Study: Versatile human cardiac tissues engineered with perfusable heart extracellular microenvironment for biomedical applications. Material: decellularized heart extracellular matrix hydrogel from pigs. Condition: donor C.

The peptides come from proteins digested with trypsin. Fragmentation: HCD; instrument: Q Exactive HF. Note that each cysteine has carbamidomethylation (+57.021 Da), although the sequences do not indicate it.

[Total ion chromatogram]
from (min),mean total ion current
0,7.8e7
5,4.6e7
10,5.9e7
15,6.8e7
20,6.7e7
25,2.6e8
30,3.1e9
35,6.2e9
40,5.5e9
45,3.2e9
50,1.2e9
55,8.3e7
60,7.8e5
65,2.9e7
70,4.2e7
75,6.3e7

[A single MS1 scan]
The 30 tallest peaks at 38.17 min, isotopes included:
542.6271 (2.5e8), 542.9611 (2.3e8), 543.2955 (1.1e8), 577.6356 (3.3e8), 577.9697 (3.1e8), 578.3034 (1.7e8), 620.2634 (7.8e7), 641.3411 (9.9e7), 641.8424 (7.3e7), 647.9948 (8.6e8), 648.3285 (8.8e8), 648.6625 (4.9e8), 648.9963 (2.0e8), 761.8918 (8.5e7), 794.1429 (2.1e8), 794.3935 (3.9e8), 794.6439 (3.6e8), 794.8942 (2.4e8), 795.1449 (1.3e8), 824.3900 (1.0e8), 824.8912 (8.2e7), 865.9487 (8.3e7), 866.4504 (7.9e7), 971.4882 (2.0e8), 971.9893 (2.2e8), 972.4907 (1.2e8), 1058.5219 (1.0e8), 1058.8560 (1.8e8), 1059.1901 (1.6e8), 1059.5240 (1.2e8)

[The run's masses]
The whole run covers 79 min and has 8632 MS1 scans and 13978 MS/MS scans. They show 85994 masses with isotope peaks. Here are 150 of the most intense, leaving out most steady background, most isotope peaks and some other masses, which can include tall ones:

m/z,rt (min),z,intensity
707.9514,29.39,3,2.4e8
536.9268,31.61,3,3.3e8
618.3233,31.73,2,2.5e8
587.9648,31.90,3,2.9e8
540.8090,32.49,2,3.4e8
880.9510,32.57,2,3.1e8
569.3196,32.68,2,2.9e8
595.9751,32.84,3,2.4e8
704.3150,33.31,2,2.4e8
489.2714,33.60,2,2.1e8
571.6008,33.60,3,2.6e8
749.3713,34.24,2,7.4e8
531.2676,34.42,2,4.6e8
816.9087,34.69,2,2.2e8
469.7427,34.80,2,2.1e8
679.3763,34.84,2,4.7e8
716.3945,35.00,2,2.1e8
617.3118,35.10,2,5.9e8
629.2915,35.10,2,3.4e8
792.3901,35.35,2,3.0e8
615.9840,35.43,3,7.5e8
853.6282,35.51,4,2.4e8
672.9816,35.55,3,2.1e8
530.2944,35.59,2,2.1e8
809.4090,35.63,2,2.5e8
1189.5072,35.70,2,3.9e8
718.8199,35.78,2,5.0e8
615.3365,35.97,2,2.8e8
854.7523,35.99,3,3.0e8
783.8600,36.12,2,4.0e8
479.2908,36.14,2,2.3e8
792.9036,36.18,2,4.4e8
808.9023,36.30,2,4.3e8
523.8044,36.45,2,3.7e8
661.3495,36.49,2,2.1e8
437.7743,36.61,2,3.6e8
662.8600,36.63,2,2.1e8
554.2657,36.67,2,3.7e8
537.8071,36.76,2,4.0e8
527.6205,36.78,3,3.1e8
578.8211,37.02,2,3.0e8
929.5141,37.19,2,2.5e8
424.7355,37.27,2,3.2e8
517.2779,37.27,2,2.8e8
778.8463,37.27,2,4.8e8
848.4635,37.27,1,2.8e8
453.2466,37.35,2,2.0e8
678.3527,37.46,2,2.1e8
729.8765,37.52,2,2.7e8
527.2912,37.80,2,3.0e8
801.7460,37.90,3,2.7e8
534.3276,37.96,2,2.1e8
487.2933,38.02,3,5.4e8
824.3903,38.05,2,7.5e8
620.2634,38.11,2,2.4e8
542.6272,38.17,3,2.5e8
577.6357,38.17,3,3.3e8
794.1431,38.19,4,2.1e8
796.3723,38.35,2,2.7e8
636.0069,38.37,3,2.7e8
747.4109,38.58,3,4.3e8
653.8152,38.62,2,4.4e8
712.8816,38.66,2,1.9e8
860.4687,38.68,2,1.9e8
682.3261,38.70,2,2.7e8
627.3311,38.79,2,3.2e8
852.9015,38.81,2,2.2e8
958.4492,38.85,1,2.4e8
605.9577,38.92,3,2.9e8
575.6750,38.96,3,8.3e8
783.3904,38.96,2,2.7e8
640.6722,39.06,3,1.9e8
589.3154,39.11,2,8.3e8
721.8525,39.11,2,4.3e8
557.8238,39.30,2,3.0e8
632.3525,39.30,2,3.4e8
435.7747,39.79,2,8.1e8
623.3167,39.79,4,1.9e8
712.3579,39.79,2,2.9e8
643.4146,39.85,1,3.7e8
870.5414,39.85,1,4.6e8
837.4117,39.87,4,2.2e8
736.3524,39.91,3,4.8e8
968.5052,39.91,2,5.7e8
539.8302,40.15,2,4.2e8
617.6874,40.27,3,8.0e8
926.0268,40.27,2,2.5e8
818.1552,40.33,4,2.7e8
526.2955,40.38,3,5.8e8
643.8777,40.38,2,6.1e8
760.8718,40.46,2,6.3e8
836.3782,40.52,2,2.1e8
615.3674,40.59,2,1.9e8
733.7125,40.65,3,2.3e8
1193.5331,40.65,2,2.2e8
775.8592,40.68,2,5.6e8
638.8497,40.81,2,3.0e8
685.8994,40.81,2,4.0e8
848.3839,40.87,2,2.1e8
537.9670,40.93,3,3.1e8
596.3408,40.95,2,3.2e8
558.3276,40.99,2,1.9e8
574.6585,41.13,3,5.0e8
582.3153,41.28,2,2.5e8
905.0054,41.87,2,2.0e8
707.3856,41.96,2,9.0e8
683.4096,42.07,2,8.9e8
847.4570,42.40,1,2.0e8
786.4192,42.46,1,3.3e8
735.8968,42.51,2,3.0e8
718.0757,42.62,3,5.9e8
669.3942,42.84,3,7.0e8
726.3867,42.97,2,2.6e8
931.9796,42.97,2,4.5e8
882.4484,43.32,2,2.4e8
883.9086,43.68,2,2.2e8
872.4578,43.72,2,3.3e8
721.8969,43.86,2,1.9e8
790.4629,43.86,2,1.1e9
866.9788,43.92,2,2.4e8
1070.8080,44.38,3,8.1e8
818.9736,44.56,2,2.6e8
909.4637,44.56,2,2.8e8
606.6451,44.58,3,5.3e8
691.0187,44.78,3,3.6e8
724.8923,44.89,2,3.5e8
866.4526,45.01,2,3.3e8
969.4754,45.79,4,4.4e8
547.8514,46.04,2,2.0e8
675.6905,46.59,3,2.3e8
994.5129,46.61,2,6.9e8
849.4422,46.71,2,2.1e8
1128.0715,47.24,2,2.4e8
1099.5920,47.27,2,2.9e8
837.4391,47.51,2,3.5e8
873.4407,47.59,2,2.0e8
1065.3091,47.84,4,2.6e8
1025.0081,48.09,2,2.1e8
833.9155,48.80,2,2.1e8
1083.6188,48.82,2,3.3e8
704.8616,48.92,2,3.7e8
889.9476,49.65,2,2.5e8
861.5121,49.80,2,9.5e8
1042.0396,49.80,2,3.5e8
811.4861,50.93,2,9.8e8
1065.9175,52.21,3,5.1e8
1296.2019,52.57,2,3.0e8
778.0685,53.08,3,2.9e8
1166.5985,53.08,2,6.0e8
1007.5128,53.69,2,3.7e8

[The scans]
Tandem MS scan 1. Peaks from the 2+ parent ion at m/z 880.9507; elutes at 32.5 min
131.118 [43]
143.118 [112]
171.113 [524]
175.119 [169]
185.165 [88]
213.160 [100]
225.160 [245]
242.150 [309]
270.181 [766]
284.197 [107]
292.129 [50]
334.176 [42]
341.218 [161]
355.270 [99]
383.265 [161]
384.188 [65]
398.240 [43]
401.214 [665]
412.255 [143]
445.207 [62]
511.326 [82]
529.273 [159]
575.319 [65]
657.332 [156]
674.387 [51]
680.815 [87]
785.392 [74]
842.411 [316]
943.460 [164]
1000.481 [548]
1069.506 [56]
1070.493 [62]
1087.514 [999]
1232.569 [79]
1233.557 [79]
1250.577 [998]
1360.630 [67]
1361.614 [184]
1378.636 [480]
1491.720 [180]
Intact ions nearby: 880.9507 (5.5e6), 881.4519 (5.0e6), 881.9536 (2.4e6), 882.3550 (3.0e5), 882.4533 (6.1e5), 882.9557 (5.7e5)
Possible peptides: {"VAVLQYSGTGQQQPER": 0.99}
Peak annotations:
131.118 [43] ?
143.118 [112] a2
171.113 [524] b2
175.119 [169] y1
185.165 [88] int. VL-CO
213.160 [100] int. VL
225.160 [245] ?
242.150 [309] int. LQ
270.181 [766] b3
284.197 [107] int. AVL
292.129 [50] int. QY
334.176 [42] ?
341.218 [161] int. VLQ
355.270 [99] a4
383.265 [161] b4
384.188 [65] y3-NH3
398.240 [43] ?
401.214 [665] y3
412.255 [143] int. AVLQ
445.207 [62] ?
511.326 [82] b5
529.273 [159] y4
575.319 [65] ?
657.332 [156] y5
674.387 [51] b6
680.815 [87] y12-H2O^2
785.392 [74] y6
842.411 [316] y7
943.460 [164] y8
1000.481 [548] y9
1069.506 [56] y10-H2O
1070.493 [62] y10-NH3
1087.514 [999] y10
1232.569 [79] y11-H2O
1233.557 [79] y11-NH3
1250.577 [998] y11
1360.630 [67] y12-H2O
1361.614 [184] y12-NH3
1378.636 [480] y12
1491.720 [180] y13

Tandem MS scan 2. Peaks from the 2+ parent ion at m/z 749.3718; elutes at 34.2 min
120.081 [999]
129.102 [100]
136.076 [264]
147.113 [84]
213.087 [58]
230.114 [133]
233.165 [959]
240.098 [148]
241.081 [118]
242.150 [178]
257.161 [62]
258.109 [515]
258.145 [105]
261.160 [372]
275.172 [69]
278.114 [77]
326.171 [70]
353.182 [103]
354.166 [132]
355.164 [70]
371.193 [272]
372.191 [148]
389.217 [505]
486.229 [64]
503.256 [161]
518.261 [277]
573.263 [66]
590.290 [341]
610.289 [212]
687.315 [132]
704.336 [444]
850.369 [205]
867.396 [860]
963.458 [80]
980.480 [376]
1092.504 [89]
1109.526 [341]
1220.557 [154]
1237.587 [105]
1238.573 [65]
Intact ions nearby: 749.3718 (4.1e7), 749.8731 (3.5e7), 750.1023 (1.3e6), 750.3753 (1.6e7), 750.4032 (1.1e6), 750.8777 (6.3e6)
Possible peptides: {"FLQEIYNSNNQK": 0.99}
Peak annotations:
120.081 [999] F immonium
129.102 [100] y1-H2O
136.076 [264] Y immonium
147.113 [84] y1
213.087 [58] ?
230.114 [133] int. QE-CO
233.165 [959] a2
240.098 [148] int. QE-H2O
241.081 [118] ?
242.150 [178] int. LQ
257.161 [62] y2-H2O
258.109 [515] int. QE
258.145 [105] y2-NH3
261.160 [372] b2
275.172 [69] y2
278.114 [77] int. YN
326.171 [70] ?
353.182 [103] int. LQE-H2O
354.166 [132] ?
355.164 [70] ?
371.193 [272] int. LQE
372.191 [148] b3-NH3
389.217 [505] b3
486.229 [64] y4-NH3
503.256 [161] y4
518.261 [277] b4
573.263 [66] y5-NH3
590.290 [341] y5
610.289 [212] y10-H2O^2
687.315 [132] ?
704.336 [444] y6
850.369 [205] y7-NH3
867.396 [860] y7
963.458 [80] y8-NH3
980.480 [376] y8
1092.504 [89] b9-NH3
1109.526 [341] b9
1220.557 [154] y10-NH3
1237.587 [105] y10
1238.573 [65] ?

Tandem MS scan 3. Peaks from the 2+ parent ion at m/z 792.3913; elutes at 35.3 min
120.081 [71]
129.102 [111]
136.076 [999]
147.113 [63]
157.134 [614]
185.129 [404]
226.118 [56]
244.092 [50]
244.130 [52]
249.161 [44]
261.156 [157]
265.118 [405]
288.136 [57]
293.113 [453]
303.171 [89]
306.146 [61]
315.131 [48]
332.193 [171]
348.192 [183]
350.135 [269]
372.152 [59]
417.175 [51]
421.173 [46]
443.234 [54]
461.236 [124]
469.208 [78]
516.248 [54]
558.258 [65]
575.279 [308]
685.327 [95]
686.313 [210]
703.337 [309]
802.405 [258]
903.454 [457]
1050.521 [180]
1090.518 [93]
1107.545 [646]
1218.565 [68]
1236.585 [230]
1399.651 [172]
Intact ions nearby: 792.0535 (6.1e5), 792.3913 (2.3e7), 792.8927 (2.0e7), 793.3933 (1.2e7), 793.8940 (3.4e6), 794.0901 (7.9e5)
Possible peptides: {"AIYEGFTVQNEANK": 0.99}
Peak annotations:
120.081 [71] F immonium
129.102 [111] y1-H2O
136.076 [999] Y immonium
147.113 [63] y1
157.134 [614] a2
185.129 [404] b2
226.118 [56] ?
244.092 [50] int. NE
244.130 [52] y2-NH3
249.161 [44] ?
261.156 [157] y2
265.118 [405] int. YE-CO
288.136 [57] int. GFT-H2O
293.113 [453] int. YE
303.171 [89] ?
306.146 [61] int. GFT
315.131 [48] int. NEA
332.193 [171] y3
348.192 [183] b3
350.135 [269] int. YEG
372.152 [59] int. QNE
417.175 [51] ?
421.173 [46] ?
443.234 [54] ?
461.236 [124] y4
469.208 [78] ?
516.248 [54] b5-H2O
558.258 [65] y5-NH3
575.279 [308] y5
685.327 [95] y6-H2O
686.313 [210] y6-NH3
703.337 [309] y6
802.405 [258] y7
903.454 [457] y8
1050.521 [180] y9
1090.518 [93] y10-NH3
1107.545 [646] y10
1218.565 [68] y11-H2O
1236.585 [230] y11
1399.651 [172] y12

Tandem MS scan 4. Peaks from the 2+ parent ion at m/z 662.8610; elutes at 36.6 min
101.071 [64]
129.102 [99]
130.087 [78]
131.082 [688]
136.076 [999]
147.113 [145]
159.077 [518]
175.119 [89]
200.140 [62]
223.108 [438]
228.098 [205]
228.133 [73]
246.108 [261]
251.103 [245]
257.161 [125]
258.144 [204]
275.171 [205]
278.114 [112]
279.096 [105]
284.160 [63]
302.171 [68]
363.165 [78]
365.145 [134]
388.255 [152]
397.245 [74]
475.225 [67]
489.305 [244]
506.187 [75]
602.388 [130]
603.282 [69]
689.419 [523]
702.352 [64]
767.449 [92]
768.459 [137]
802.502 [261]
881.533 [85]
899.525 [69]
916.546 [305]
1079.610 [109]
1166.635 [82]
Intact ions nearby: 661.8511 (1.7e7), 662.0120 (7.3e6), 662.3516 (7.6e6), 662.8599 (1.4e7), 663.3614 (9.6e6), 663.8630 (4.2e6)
Possible peptides: {"SASYNLSLTLQK": 0.99}
Peak annotations:
101.071 [64] Q immonium
129.102 [99] y1-H2O
130.087 [78] y1-NH3
131.082 [688] a2
136.076 [999] Y immonium
147.113 [145] y1
159.077 [518] b2
175.119 [89] ?
200.140 [62] int. NL-CO
223.108 [438] int. SY-CO
228.098 [205] b3-H2O
228.133 [73] int. NL
246.108 [261] b3
251.103 [245] int. SY
257.161 [125] y2-H2O
258.144 [204] y2-NH3
275.171 [205] y2
278.114 [112] int. YN
279.096 [105] ?
284.160 [63] int. SLT-H2O
302.171 [68] int. SLT
363.165 [78] ?
365.145 [134] int. SYN
388.255 [152] y3
397.245 [74] ?
475.225 [67] ?
489.305 [244] y4
506.187 [75] b5-NH3
602.388 [130] y5
603.282 [69] ?
689.419 [523] y6
702.352 [64] ?
767.449 [92] ?
768.459 [137] ?
802.502 [261] y7
881.533 [85] ?
899.525 [69] y8-NH3
916.546 [305] y8
1079.610 [109] y9
1166.635 [82] y10

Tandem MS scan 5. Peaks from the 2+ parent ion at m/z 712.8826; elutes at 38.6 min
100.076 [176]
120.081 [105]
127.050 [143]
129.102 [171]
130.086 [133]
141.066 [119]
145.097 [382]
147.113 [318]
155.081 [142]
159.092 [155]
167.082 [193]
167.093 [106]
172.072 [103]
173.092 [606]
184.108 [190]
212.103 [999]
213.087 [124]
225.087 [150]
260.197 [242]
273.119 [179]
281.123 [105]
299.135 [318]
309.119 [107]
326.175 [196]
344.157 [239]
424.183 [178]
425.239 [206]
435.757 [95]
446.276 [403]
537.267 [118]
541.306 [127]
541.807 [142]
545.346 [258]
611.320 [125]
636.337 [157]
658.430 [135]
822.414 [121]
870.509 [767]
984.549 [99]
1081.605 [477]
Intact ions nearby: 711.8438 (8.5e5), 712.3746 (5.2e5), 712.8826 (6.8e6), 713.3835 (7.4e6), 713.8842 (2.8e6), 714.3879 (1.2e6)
Possible peptides: {"ATGNPNPDIVWLK": 0.99}
Peak annotations:
100.076 [176] ?
120.081 [105] ?
127.050 [143] ?
129.102 [171] y1-H2O
130.086 [133] y1-NH3
141.066 [119] ?
145.097 [382] a2
147.113 [318] y1
155.081 [142] b2-H2O
159.092 [155] W immonium
167.082 [193] ?
167.093 [106] ?
172.072 [103] int. GN
173.092 [606] b2
184.108 [190] ?
212.103 [999] b3-H2O
213.087 [124] int. PD
225.087 [150] ?
260.197 [242] y2
273.119 [179] int. TGN
281.123 [105] ?
299.135 [318] ?
309.119 [107] ?
326.175 [196] ?
344.157 [239] b4
424.183 [178] b5-NH3
425.239 [206] int. PDIV
435.757 [95] y7^2
446.276 [403] y3
537.267 [118] int. PNPDI
541.306 [127] y9^2
541.807 [142] y9^2 M+1
545.346 [258] y4
611.320 [125] int. PDIVW
636.337 [157] int. PNPDIV
658.430 [135] y5
822.414 [121] ?
870.509 [767] y7
984.549 [99] y8
1081.605 [477] y9

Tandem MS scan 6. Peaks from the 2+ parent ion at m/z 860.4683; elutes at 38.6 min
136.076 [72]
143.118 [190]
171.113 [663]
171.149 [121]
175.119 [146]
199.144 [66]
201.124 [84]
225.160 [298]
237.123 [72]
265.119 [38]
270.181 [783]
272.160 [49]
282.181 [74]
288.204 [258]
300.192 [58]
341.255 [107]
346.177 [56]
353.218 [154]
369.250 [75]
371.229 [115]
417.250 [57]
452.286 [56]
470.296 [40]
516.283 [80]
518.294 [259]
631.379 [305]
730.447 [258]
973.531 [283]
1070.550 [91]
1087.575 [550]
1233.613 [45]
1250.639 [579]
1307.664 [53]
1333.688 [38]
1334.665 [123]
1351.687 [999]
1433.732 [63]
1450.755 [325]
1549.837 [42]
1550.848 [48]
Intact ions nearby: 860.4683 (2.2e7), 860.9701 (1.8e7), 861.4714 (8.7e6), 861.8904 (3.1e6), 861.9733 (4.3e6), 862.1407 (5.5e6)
Possible peptides: {"VAVVTYNNEVITEIR": 0.99}
Peak annotations:
136.076 [72] Y immonium
143.118 [190] a2
171.113 [663] b2
171.149 [121] int. VV-CO
175.119 [146] y1
199.144 [66] int. VV
201.124 [84] int. VT
225.160 [298] ?
237.123 [72] int. TY-CO
265.119 [38] int. TY
270.181 [783] b3
272.160 [49] ?
282.181 [74] int. VVT-H2O
288.204 [258] y2
300.192 [58] int. VVT
341.255 [107] a4
346.177 [56] ?
353.218 [154] ?
369.250 [75] b4
371.229 [115] int. AVVT
417.250 [57] y3
452.286 [56] b5-H2O
470.296 [40] b5
516.283 [80] ?
518.294 [259] y4
631.379 [305] y5
730.447 [258] y6
973.531 [283] y8
1070.550 [91] y9-NH3
1087.575 [550] y9
1233.613 [45] y10-NH3
1250.639 [579] y10
1307.664 [53] ?
1333.688 [38] y11-H2O
1334.665 [123] y11-NH3
1351.687 [999] y11
1433.732 [63] y12-NH3
1450.755 [325] y12
1549.837 [42] y13
1550.848 [48] y13 M+1

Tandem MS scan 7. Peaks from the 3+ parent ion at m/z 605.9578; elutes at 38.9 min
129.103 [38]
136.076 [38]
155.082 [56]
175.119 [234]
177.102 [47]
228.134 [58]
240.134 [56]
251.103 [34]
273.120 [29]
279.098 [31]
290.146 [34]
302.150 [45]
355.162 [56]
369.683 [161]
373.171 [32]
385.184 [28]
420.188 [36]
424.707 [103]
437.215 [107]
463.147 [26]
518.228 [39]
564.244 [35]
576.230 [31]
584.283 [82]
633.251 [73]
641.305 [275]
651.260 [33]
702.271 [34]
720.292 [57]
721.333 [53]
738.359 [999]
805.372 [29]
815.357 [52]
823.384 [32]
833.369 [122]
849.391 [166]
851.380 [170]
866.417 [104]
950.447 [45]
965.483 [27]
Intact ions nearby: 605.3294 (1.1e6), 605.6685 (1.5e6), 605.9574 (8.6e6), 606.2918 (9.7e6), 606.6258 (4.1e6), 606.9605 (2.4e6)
Possible peptides: {"EKDYDSLVQPGFFDR": 0.99}
Peak annotations:
129.103 [38] ?
136.076 [38] Y immonium
155.082 [56] int. PG
175.119 [234] y1
177.102 [47] ?
228.134 [58] int. VQ
240.134 [56] b2-H2O
251.103 [34] int. DY-CO
273.120 [29] y2-NH3
279.098 [31] int. DY
290.146 [34] y2
302.150 [45] int. PGF
355.162 [56] b3-H2O
369.683 [161] y6^2
373.171 [32] b3
385.184 [28] ?
420.188 [36] y3-NH3
424.707 [103] y7-H2O^2
437.215 [107] y3
463.147 [26] ?
518.228 [39] b4-H2O
564.244 [35] int. PGFFD
576.230 [31] ?
584.283 [82] y4
633.251 [73] b5-H2O
641.305 [275] y5
651.260 [33] b5
702.271 [34] ?
720.292 [57] ?
721.333 [53] y6-NH3
738.359 [999] y6
805.372 [29] ?
815.357 [52] ?
823.384 [32] a7
833.369 [122] b7-H2O
849.391 [166] y7-NH3
851.380 [170] b7
866.417 [104] y7
950.447 [45] b8
965.483 [27] y8

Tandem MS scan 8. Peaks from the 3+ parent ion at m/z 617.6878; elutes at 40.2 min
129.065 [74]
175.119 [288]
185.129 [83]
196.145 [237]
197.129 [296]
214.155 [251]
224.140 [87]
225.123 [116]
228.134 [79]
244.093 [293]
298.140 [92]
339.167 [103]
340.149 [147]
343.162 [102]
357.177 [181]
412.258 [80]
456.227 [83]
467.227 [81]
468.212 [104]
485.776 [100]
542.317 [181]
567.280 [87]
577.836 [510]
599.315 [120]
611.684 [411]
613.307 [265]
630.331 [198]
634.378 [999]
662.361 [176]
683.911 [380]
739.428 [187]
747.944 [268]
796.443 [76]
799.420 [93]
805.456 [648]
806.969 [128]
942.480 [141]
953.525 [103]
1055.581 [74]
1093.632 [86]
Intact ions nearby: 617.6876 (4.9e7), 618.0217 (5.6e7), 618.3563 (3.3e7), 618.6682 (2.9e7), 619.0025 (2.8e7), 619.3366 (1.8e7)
Possible peptides: {"QLDQVIAINLLPSRDR": 0.99}
Peak annotations:
129.065 [74] ?
175.119 [288] y1
185.129 [83] int. IA
196.145 [237] ?
197.129 [296] ?
214.155 [251] a2
224.140 [87] b2-H2O
225.123 [116] b2-NH3
228.134 [79] int. QV
244.093 [293] int. DQ
298.140 [92] ?
339.167 [103] b3-H2O
340.149 [147] b3-NH3
343.162 [102] int. DQV
357.177 [181] b3
412.258 [80] int. QVIA
456.227 [83] ?
467.227 [81] b4-H2O
468.212 [104] b4-NH3
485.776 [100] y8^2
542.317 [181] y9^2
567.280 [87] b5-NH3
577.836 [510] y10^2
599.315 [120] ?
611.684 [411] precursor-H2O^3
613.307 [265] y5-NH3
630.331 [198] y5
634.378 [999] y11^2
662.361 [176] ?
683.911 [380] y12^2
739.428 [187] y13-NH3^2
747.944 [268] y13^2
796.443 [76] y14-H2O^2
799.420 [93] ?
805.456 [648] y14^2
806.969 [128] ?
942.480 [141] ?
953.525 [103] y8-NH3
1055.581 [74] ?
1093.632 [86] ?

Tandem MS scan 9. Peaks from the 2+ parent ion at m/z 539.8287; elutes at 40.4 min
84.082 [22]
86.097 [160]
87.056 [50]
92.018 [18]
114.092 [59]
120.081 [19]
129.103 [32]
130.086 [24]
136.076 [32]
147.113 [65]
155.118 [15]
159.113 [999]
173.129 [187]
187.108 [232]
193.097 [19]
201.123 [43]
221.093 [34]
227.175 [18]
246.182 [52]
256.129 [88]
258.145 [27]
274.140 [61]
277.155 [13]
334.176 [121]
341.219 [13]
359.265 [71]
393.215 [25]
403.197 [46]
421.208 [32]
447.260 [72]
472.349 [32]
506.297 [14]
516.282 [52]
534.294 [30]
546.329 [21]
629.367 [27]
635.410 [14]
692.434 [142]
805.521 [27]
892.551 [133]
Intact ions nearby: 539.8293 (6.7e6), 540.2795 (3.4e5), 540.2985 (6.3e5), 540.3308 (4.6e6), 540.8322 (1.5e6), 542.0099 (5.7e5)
Possible peptides: {"SVSIGYLLVK": 0.99}
Peak annotations:
84.082 [22] K-NH3 immonium
86.097 [160] L/I immonium
87.056 [50] ?
92.018 [18] ?
114.092 [59] ?
120.081 [19] ?
129.103 [32] y1-H2O
130.086 [24] y1-NH3
136.076 [32] Y immonium
147.113 [65] y1
155.118 [15] ?
159.113 [999] a2
173.129 [187] int. SI-CO
187.108 [232] b2
193.097 [19] int. GY-CO
201.123 [43] int. SI
221.093 [34] int. GY
227.175 [18] int. LL
246.182 [52] y2
256.129 [88] b3-H2O
258.145 [27] int. SIG
274.140 [61] b3
277.155 [13] int. YL
334.176 [121] int. IGY
341.219 [13] ?
359.265 [71] y3
393.215 [25] ?
403.197 [46] ?
421.208 [32] int. SIGY
447.260 [72] int. IGYL
472.349 [32] y4
506.297 [14] ?
516.282 [52] ?
534.294 [30] ?
546.329 [21] ?
629.367 [27] ?
635.410 [14] y5
692.434 [142] y6
805.521 [27] y7
892.551 [133] y8

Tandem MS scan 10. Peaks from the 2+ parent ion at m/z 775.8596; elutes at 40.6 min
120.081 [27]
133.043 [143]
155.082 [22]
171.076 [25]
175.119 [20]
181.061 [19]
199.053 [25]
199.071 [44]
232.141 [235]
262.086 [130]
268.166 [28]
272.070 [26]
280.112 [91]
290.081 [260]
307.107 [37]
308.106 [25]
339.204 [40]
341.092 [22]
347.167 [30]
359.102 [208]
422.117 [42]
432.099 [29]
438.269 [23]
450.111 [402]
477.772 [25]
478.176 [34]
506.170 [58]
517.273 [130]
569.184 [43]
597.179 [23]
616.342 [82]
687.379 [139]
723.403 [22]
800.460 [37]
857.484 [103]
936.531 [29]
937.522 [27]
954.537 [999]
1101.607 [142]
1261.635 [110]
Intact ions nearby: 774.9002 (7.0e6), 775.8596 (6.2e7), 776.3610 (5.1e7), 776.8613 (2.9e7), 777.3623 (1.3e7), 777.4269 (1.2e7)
Possible peptides: {"CECFPGLAVGLDGR": 0.99}
Peak annotations:
120.081 [27] F immonium
133.043 [143] a1
155.082 [22] int. PG
171.076 [25] ?
175.119 [20] y1
181.061 [19] ?
199.053 [25] ?
199.071 [44] ?
232.141 [235] y2
262.086 [130] a2
268.166 [28] int. PGL
272.070 [26] b2-H2O
280.112 [91] int. CF-CO
290.081 [260] b2
307.107 [37] ?
308.106 [25] int. CF
339.204 [40] int. PGLA
341.092 [22] ?
347.167 [30] y3
359.102 [208] ?
422.117 [42] a3
432.099 [29] b3-H2O
438.269 [23] int. PGLAV
450.111 [402] b3
477.772 [25] y10^2
478.176 [34] ?
506.170 [58] ?
517.273 [130] y5
569.184 [43] a4
597.179 [23] b4
616.342 [82] y6
687.379 [139] y7
723.403 [22] ?
800.460 [37] y8
857.484 [103] y9
936.531 [29] y10-H2O
937.522 [27] ?
954.537 [999] y10
1101.607 [142] y11
1261.635 [110] y12

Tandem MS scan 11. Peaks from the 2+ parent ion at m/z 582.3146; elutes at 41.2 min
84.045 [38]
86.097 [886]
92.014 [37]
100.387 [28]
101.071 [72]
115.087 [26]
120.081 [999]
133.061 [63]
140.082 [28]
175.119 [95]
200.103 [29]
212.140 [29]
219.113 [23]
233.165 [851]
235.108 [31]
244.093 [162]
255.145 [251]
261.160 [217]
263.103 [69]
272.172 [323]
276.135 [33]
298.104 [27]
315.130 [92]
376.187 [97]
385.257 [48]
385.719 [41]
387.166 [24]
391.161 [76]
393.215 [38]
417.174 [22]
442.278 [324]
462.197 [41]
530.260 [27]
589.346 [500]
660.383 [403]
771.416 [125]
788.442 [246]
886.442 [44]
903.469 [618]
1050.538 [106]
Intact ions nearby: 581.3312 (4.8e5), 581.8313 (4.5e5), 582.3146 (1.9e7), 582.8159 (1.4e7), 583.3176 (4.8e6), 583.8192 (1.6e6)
Possible peptides: {"LFDQAFGLPR": 0.99}
Peak annotations:
84.045 [38] Q-NH3 immonium
86.097 [886] L/I immonium
92.014 [37] ?
100.387 [28] ?
101.071 [72] Q immonium
115.087 [26] ?
120.081 [999] F immonium
133.061 [63] ?
140.082 [28] ?
175.119 [95] y1
200.103 [29] int. QA
212.140 [29] ?
219.113 [23] int. AF
233.165 [851] a2
235.108 [31] int. FD-CO
244.093 [162] int. DQ
255.145 [251] y2-NH3
261.160 [217] b2
263.103 [69] int. FD
272.172 [323] y2
276.135 [33] int. AFG
298.104 [27] ?
315.130 [92] int. DQA
376.187 [97] b3
385.257 [48] y3
385.719 [41] ?
387.166 [24] ?
391.161 [76] int. FDQ
393.215 [38] ?
417.174 [22] ?
442.278 [324] y4
462.197 [41] int. FDQA
530.260 [27] ?
589.346 [500] y5
660.383 [403] y6
771.416 [125] y7-NH3
788.442 [246] y7
886.442 [44] y8-NH3
903.469 [618] y8
1050.538 [106] y9

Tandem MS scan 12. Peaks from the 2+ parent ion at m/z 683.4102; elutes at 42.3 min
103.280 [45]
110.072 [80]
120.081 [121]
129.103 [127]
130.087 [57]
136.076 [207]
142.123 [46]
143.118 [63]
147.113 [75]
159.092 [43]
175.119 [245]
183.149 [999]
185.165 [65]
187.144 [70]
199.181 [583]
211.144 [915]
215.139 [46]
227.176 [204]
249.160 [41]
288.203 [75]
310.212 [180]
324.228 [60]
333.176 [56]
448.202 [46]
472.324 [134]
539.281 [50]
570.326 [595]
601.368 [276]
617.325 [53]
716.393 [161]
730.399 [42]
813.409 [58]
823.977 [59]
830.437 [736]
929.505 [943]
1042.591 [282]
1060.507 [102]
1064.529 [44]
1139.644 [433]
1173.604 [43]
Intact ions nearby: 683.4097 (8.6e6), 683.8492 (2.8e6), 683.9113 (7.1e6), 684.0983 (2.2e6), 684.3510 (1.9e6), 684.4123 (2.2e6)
Possible peptides: {"LLPLVNDEALIR": 0.99}
Peak annotations:
103.280 [45] ?
110.072 [80] ?
120.081 [121] ?
129.103 [127] ?
130.087 [57] ?
136.076 [207] ?
142.123 [46] ?
143.118 [63] ?
147.113 [75] ?
159.092 [43] ?
175.119 [245] y1
183.149 [999] int. LP-CO
185.165 [65] ?
187.144 [70] ?
199.181 [583] a2
211.144 [915] int. LP
215.139 [46] ?
227.176 [204] b2
249.160 [41] ?
288.203 [75] y2
310.212 [180] int. PLV
324.228 [60] b3
333.176 [56] ?
448.202 [46] ?
472.324 [134] y4
539.281 [50] int. PLVND
570.326 [595] y10^2
601.368 [276] y5
617.325 [53] ?
716.393 [161] y6
730.399 [42] ?
813.409 [58] y7-NH3
823.977 [59] ?
830.437 [736] y7
929.505 [943] y8
1042.591 [282] y9
1060.507 [102] ?
1064.529 [44] ?
1139.644 [433] y10
1173.604 [43] ?

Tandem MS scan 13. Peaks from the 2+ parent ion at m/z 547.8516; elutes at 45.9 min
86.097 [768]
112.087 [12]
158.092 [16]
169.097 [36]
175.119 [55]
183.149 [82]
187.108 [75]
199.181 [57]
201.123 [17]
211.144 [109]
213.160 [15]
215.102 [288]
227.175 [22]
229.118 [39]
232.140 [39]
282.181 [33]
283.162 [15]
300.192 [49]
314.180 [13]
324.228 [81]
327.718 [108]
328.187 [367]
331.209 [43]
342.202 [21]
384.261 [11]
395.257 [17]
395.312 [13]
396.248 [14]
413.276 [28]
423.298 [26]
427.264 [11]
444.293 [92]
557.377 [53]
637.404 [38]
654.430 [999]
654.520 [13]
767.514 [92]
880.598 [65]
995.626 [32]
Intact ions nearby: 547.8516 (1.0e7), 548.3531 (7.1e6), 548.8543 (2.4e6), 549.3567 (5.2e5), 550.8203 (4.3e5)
Possible peptides: {"VDLLPLLVGR": 0.99}
Peak annotations:
86.097 [768] L/I immonium
112.087 [12] R-NH3 immonium
158.092 [16] y1-NH3
169.097 [36] ?
175.119 [55] y1
183.149 [82] int. LP-CO
187.108 [75] a2
199.181 [57] int. LL-CO
201.123 [17] int. DL-CO
211.144 [109] int. LP
213.160 [15] int. LV
215.102 [288] b2
227.175 [22] int. LL
229.118 [39] int. DL
232.140 [39] y2
282.181 [33] ?
283.162 [15] ?
300.192 [49] a3
314.180 [13] y3-NH3
324.228 [81] int. LLP
327.718 [108] y6^2
328.187 [367] b3
331.209 [43] y3
342.202 [21] int. DLL
384.261 [11] y7^2
395.257 [17] ?
395.312 [13] ?
396.248 [14] ?
413.276 [28] ?
423.298 [26] int. PLLV
427.264 [11] y4-NH3
444.293 [92] y4
557.377 [53] y5
637.404 [38] y6-NH3
654.430 [999] y6
654.520 [13] ?
767.514 [92] y7
880.598 [65] y8
995.626 [32] y9

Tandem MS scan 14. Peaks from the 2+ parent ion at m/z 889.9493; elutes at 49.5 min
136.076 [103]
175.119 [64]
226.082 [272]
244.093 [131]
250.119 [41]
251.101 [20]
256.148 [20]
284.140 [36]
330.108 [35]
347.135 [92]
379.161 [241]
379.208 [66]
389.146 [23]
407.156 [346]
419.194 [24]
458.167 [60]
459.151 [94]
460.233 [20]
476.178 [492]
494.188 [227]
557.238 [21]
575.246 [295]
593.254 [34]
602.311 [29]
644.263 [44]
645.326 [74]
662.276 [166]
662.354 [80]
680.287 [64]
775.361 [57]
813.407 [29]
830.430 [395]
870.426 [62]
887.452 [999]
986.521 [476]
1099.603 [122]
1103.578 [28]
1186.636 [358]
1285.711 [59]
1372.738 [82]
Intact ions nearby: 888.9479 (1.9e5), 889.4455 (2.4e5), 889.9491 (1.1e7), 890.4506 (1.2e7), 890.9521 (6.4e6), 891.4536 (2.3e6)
Possible peptides: {"[Acetyl]-SNYSVSLVGPAPWGFR": 0.99}
Peak annotations:
136.076 [103] Y immonium
175.119 [64] y1
226.082 [272] b2-H2O
244.093 [131] b2
250.119 [41] ?
251.101 [20] int. YS
256.148 [20] ?
284.140 [36] int. PW
330.108 [35] ?
347.135 [92] ?
379.161 [241] a3
379.208 [66] y3
389.146 [23] b3-H2O
407.156 [346] b3
419.194 [24] ?
458.167 [60] ?
459.151 [94] ?
460.233 [20] ?
476.178 [492] b4-H2O
494.188 [227] b4
557.238 [21] ?
575.246 [295] b5-H2O
593.254 [34] b5
602.311 [29] ?
644.263 [44] ?
645.326 [74] ?
662.276 [166] b6-H2O
662.354 [80] ?
680.287 [64] b6
775.361 [57] b7-H2O
813.407 [29] y7-NH3
830.430 [395] y7
870.426 [62] y8-NH3
887.452 [999] y8
986.521 [476] y9
1099.603 [122] y10
1103.578 [28] ?
1186.636 [358] y11
1285.711 [59] y12
1372.738 [82] y13

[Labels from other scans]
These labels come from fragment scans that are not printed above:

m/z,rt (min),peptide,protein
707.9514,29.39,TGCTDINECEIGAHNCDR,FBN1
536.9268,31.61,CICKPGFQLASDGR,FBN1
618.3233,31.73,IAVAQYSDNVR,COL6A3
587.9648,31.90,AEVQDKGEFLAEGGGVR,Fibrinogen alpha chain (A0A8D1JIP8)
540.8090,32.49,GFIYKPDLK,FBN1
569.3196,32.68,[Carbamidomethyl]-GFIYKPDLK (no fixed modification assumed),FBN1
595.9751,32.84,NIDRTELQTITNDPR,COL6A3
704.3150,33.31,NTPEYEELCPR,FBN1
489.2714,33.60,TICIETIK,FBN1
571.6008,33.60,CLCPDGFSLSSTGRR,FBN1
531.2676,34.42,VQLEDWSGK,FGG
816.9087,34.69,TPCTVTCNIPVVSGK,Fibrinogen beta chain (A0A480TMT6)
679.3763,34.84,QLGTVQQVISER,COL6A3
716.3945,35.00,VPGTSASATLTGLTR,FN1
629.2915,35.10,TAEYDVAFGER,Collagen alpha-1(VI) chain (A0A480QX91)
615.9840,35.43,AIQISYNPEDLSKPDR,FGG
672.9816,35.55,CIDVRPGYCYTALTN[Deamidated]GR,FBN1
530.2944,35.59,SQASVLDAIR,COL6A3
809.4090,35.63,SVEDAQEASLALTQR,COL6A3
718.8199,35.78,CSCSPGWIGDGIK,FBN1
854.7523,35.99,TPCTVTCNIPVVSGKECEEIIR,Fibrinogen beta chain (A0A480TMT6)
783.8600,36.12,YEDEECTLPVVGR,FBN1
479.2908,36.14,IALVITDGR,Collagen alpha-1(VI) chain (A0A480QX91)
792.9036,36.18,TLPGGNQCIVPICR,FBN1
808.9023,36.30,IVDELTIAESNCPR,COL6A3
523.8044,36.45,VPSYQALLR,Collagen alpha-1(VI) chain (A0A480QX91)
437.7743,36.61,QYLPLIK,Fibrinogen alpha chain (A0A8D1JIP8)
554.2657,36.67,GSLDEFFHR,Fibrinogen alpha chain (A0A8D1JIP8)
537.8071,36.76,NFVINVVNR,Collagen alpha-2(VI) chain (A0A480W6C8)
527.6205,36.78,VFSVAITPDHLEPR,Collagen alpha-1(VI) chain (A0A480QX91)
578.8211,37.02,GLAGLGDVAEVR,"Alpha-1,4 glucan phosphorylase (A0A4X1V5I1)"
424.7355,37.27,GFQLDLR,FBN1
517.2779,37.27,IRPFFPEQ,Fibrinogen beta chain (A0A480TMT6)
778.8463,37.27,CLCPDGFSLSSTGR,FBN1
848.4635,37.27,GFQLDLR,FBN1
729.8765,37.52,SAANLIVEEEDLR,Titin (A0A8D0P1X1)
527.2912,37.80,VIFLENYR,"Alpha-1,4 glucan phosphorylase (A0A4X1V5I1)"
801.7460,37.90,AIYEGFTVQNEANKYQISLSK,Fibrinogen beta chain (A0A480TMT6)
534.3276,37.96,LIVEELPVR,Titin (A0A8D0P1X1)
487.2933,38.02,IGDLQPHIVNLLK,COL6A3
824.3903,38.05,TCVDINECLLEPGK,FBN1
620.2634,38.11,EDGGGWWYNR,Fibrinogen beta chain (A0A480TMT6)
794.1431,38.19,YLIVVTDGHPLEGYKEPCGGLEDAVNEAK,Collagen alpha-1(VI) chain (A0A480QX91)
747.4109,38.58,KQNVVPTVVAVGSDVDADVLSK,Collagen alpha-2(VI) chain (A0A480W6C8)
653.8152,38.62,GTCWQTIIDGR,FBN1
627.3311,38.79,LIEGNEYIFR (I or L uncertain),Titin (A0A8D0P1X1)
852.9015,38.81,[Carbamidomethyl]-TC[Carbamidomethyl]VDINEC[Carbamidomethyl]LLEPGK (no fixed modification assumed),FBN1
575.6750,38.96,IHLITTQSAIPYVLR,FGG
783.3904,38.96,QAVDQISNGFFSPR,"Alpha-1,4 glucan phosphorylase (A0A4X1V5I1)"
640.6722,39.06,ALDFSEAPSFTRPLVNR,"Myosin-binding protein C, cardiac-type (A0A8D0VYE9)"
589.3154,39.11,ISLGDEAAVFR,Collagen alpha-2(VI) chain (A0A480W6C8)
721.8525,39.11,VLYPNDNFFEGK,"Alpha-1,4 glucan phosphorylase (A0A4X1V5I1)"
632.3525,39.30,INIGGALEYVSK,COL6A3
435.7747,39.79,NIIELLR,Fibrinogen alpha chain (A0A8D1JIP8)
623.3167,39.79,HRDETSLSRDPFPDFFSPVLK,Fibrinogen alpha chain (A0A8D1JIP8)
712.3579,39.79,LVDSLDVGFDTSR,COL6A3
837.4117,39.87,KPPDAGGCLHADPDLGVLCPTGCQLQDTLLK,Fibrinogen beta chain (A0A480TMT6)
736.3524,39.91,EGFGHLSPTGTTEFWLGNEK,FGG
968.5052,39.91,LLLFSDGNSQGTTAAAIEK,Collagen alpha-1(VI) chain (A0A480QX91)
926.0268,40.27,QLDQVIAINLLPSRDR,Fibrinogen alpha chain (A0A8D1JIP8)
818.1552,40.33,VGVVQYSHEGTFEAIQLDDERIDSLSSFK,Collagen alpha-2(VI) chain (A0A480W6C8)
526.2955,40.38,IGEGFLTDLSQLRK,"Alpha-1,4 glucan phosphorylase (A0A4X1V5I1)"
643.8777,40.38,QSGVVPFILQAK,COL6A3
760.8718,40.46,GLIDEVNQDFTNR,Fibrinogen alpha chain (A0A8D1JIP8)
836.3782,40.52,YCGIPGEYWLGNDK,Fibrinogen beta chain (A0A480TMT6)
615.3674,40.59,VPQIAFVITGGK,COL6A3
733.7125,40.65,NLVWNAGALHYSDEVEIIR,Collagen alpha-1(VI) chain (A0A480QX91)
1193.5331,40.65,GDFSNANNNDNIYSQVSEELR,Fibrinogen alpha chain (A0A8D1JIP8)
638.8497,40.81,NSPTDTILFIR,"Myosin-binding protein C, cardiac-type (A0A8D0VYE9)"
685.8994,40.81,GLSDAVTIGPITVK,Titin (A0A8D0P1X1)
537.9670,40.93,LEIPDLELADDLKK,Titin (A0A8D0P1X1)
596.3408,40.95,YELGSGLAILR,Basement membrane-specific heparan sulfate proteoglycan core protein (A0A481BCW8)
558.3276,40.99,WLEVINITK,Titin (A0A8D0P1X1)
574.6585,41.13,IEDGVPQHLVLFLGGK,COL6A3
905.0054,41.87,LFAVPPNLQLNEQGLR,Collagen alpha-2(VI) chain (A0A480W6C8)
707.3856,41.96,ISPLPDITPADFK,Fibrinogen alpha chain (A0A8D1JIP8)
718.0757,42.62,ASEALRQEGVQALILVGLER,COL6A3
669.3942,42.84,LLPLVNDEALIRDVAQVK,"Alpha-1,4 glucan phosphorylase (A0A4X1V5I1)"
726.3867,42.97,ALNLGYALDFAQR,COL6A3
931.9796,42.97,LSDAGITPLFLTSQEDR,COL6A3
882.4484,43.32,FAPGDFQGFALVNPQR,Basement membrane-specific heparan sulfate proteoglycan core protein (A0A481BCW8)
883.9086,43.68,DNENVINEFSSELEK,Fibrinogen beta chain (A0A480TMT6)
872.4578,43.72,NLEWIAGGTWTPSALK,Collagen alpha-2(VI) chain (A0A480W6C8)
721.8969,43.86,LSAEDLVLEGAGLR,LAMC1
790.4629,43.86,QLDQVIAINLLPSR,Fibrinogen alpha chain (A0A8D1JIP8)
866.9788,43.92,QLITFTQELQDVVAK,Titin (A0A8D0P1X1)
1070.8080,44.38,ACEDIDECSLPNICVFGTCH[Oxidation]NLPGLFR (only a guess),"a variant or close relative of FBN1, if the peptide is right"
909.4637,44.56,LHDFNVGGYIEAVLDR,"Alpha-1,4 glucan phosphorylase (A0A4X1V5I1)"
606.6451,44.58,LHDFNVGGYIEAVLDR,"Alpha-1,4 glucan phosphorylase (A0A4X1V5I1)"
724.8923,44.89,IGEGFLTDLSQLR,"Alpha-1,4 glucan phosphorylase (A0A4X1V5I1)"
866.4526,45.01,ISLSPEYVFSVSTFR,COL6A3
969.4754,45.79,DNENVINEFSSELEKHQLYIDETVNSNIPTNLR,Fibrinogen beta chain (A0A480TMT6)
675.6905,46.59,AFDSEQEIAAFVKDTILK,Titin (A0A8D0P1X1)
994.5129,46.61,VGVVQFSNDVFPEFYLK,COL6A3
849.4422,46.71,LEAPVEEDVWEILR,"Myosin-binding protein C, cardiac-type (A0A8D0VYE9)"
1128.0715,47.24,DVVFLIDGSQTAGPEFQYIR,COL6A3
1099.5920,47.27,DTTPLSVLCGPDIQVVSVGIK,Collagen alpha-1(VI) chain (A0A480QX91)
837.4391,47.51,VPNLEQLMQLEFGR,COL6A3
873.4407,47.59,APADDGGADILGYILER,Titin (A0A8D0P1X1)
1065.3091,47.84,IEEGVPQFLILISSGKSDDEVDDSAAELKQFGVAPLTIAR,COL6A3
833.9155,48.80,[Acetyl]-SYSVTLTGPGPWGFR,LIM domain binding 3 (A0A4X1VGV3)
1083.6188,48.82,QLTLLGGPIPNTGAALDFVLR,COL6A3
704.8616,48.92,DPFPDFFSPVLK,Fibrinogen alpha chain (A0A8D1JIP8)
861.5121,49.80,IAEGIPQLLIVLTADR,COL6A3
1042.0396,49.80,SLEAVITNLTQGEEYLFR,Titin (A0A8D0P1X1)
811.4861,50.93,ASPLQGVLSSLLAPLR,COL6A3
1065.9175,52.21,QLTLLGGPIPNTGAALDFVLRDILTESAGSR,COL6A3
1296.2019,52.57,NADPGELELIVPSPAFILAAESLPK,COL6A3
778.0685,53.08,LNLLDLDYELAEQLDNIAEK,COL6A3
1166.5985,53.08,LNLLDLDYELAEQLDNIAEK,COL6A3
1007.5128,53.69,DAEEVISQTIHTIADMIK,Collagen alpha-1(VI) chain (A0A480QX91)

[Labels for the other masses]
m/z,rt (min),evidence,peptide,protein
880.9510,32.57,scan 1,VAVLQYSGTGQQQPER,Collagen alpha-1(VI) chain (A0A480QX91)
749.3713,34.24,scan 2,FLQEIYNSNNQK,FGG
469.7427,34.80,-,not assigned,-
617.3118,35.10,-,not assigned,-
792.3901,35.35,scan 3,AIYEGFTVQNEANK,Fibrinogen beta chain (A0A480TMT6)
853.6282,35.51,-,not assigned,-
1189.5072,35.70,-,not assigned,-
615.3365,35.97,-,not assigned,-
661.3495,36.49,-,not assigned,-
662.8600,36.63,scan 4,SASYNLSLTLQK,LIM domain binding 3 (A0A4X1VGV3)
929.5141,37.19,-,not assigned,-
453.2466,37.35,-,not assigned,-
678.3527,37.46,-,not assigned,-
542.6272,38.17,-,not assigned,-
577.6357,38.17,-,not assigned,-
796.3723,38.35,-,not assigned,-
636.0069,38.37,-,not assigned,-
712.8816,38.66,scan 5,ATGNPNPDIVWLK,Titin (A0A8D0P1X1)
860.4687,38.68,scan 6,VAVVTYNNEVITEIR,COL6A3
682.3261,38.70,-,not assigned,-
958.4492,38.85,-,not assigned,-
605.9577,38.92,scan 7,EKDYDSLVQPGFFDR,Collagen alpha-2(VI) chain (A0A480W6C8)
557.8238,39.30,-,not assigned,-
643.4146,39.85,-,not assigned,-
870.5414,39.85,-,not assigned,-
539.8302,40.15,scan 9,SVSIGYLLVK,COL4A2
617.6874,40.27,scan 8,QLDQVIAINLLPSRDR,Fibrinogen alpha chain (A0A8D1JIP8)
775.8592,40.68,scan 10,CECFPGLAVGLDGR,FBN1
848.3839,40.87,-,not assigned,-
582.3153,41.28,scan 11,LFDQAFGLPR,HSPB1
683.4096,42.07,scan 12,LLPLVNDEALIR,"Alpha-1,4 glucan phosphorylase (A0A4X1V5I1)"
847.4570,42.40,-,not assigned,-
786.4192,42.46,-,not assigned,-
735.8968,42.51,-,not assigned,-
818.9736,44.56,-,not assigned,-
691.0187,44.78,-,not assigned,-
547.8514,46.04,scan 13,VDLLPLLVGR,TGM2
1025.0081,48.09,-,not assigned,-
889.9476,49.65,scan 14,[Acetyl]-SNYSVSLVGPAPWGFR,PDLIM5

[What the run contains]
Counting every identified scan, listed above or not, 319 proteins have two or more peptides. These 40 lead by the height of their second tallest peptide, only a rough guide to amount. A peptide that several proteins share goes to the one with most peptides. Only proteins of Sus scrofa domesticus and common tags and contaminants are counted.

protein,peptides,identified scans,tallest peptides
"Collagen alpha-3(VI) chain (COL6A3, A0A8D0XST9)",164,639,9.8e8 9.5e8 8.6e8
Fibrinogen alpha chain (A0A8D1JIP8),46,161,1.1e9 9.0e8 8.1e8
"Fibrillin-1 (FBN1, Q9TV36)",94,313,8.1e8 7.5e8 5.6e8
"Fibrinogen gamma chain (FGG, A0A8D1JIK3)",22,96,8.3e8 7.5e8 7.4e8
"Alpha-1,4 glucan phosphorylase (A0A4X1V5I1)",71,226,8.9e8 7.0e8 5.8e8
Collagen alpha-2(VI) chain (A0A480W6C8),30,104,8.3e8 5.3e8 4.3e8
Collagen alpha-1(VI) chain (A0A480QX91),41,260,5.7e8 3.7e8 3.7e8
Titin (A0A8D0P1X1),987,1665,4.0e8 3.5e8 3.2e8
Fibrinogen beta chain (A0A480TMT6),40,133,4.4e8 3.0e8 3.0e8
Basement membrane-specific heparan sulfate proteoglycan core protein (A0A481BCW8),125,332,3.2e8 2.4e8 1.9e8
"Myosin-binding protein C, cardiac-type (A0A8D0VYE9)",59,106,3.0e8 2.1e8 1.9e8
LIM domain binding 3 (A0A4X1VGV3),22,67,2.1e8 2.1e8 1.8e8
"Fibronectin (FN1, A0A8D1VDG8)",59,144,2.1e8 1.8e8 1.6e8
"Desmin (DES, P02540)",26,64,1.8e8 1.7e8 1.3e8
"Protein-glutamine gamma-glutamyltransferase 2 (TGM2, A0A0B8RZZ6)",34,60,2.0e8 1.6e8 1.5e8
"PDZ and LIM domain 5 (PDLIM5, A0A8D1KNL1)",19,39,2.5e8 1.5e8 3.7e7
"Heat shock protein beta-1 (HSPB1, Q5S1U1)",10,26,2.5e8 1.5e8 1.1e8
"Actin, alpha skeletal muscle (ACTA1, P68137)",13,23,1.9e8 1.4e8 5.9e7
"Myosin-7 (MYH7, P79293)",69,121,1.7e8 1.3e8 1.2e8
"Lumican (LUM, A0A8D1H059)",10,24,1.4e8 1.1e8 5.0e7
"Desmoplakin (DSP, A0A8D1A3U5)",69,95,1.3e8 1.0e8 3.0e7
"Collagen type IV alpha 2 chain (COL4A2, A0A8D1VPA3)",19,42,4.2e8 9.8e7 7.2e7
Myozenin 2 (A0A4X1V397),10,32,2.1e8 9.4e7 9.3e7
"Troponin T, cardiac muscle (Tnnt2, H8WGD3)",12,23,1.1e8 9.4e7 8.2e7
Titin (A0A480SN35),79,136,8.8e7 8.6e7 6.1e7
"F-actin cross-linking protein (ACTN2, F1RHL9)",40,63,1.5e8 8.5e7 7.1e7
"PDZ and LIM domain 1 (PDLIM1, A0A8D1IC98)",15,28,9.5e7 8.5e7 4.5e7
"Laminin subunit gamma-1 (LAMC1, A0A8D0REQ7)",44,70,1.9e8 8.2e7 7.6e7
Sorbin and SH3 domain containing 2 (A0A8D1EKN5),27,50,1.1e8 8.2e7 7.7e7
"AHNAK nucleoprotein (AHNAK, A0ABB5UP96)",36,47,1.4e8 7.6e7 4.9e7
"Periostin (POSTN, A0A8D1DPX1)",16,32,9.6e7 7.3e7 3.9e7
Nebulette isoform 1 (A0A480EV78),25,37,7.6e7 6.9e7 4.1e7
Four and a half LIM domains 2 (A0A8D0RCU1),17,29,8.8e7 6.5e7 3.0e7
"Plasminogen (PLG, P06867)",27,38,6.6e7 6.3e7 5.5e7
Laminin subunit beta 2 (A0A8D1VWC1),45,62,7.0e7 6.2e7 4.7e7
Plectin (A0A480MMV1),94,129,8.1e7 6.1e7 6.0e7
Nidogen-1 (A0A8D0Z7S0),22,33,7.9e7 5.8e7 5.1e7
"Collagen type IV alpha 1 chain (COL4A1, A0A8D1P524)",14,41,1.7e8 5.7e7 4.1e7
"Dihydropyrimidinase-related protein 2 (DPYSL2, F1RJT3)",18,23,6.8e7 5.7e7 4.5e7
"Poly(rC) binding protein 1 (PCBP1, A0A8D1RAQ4)",4,7,6.3e7 5.6e7 4.0e7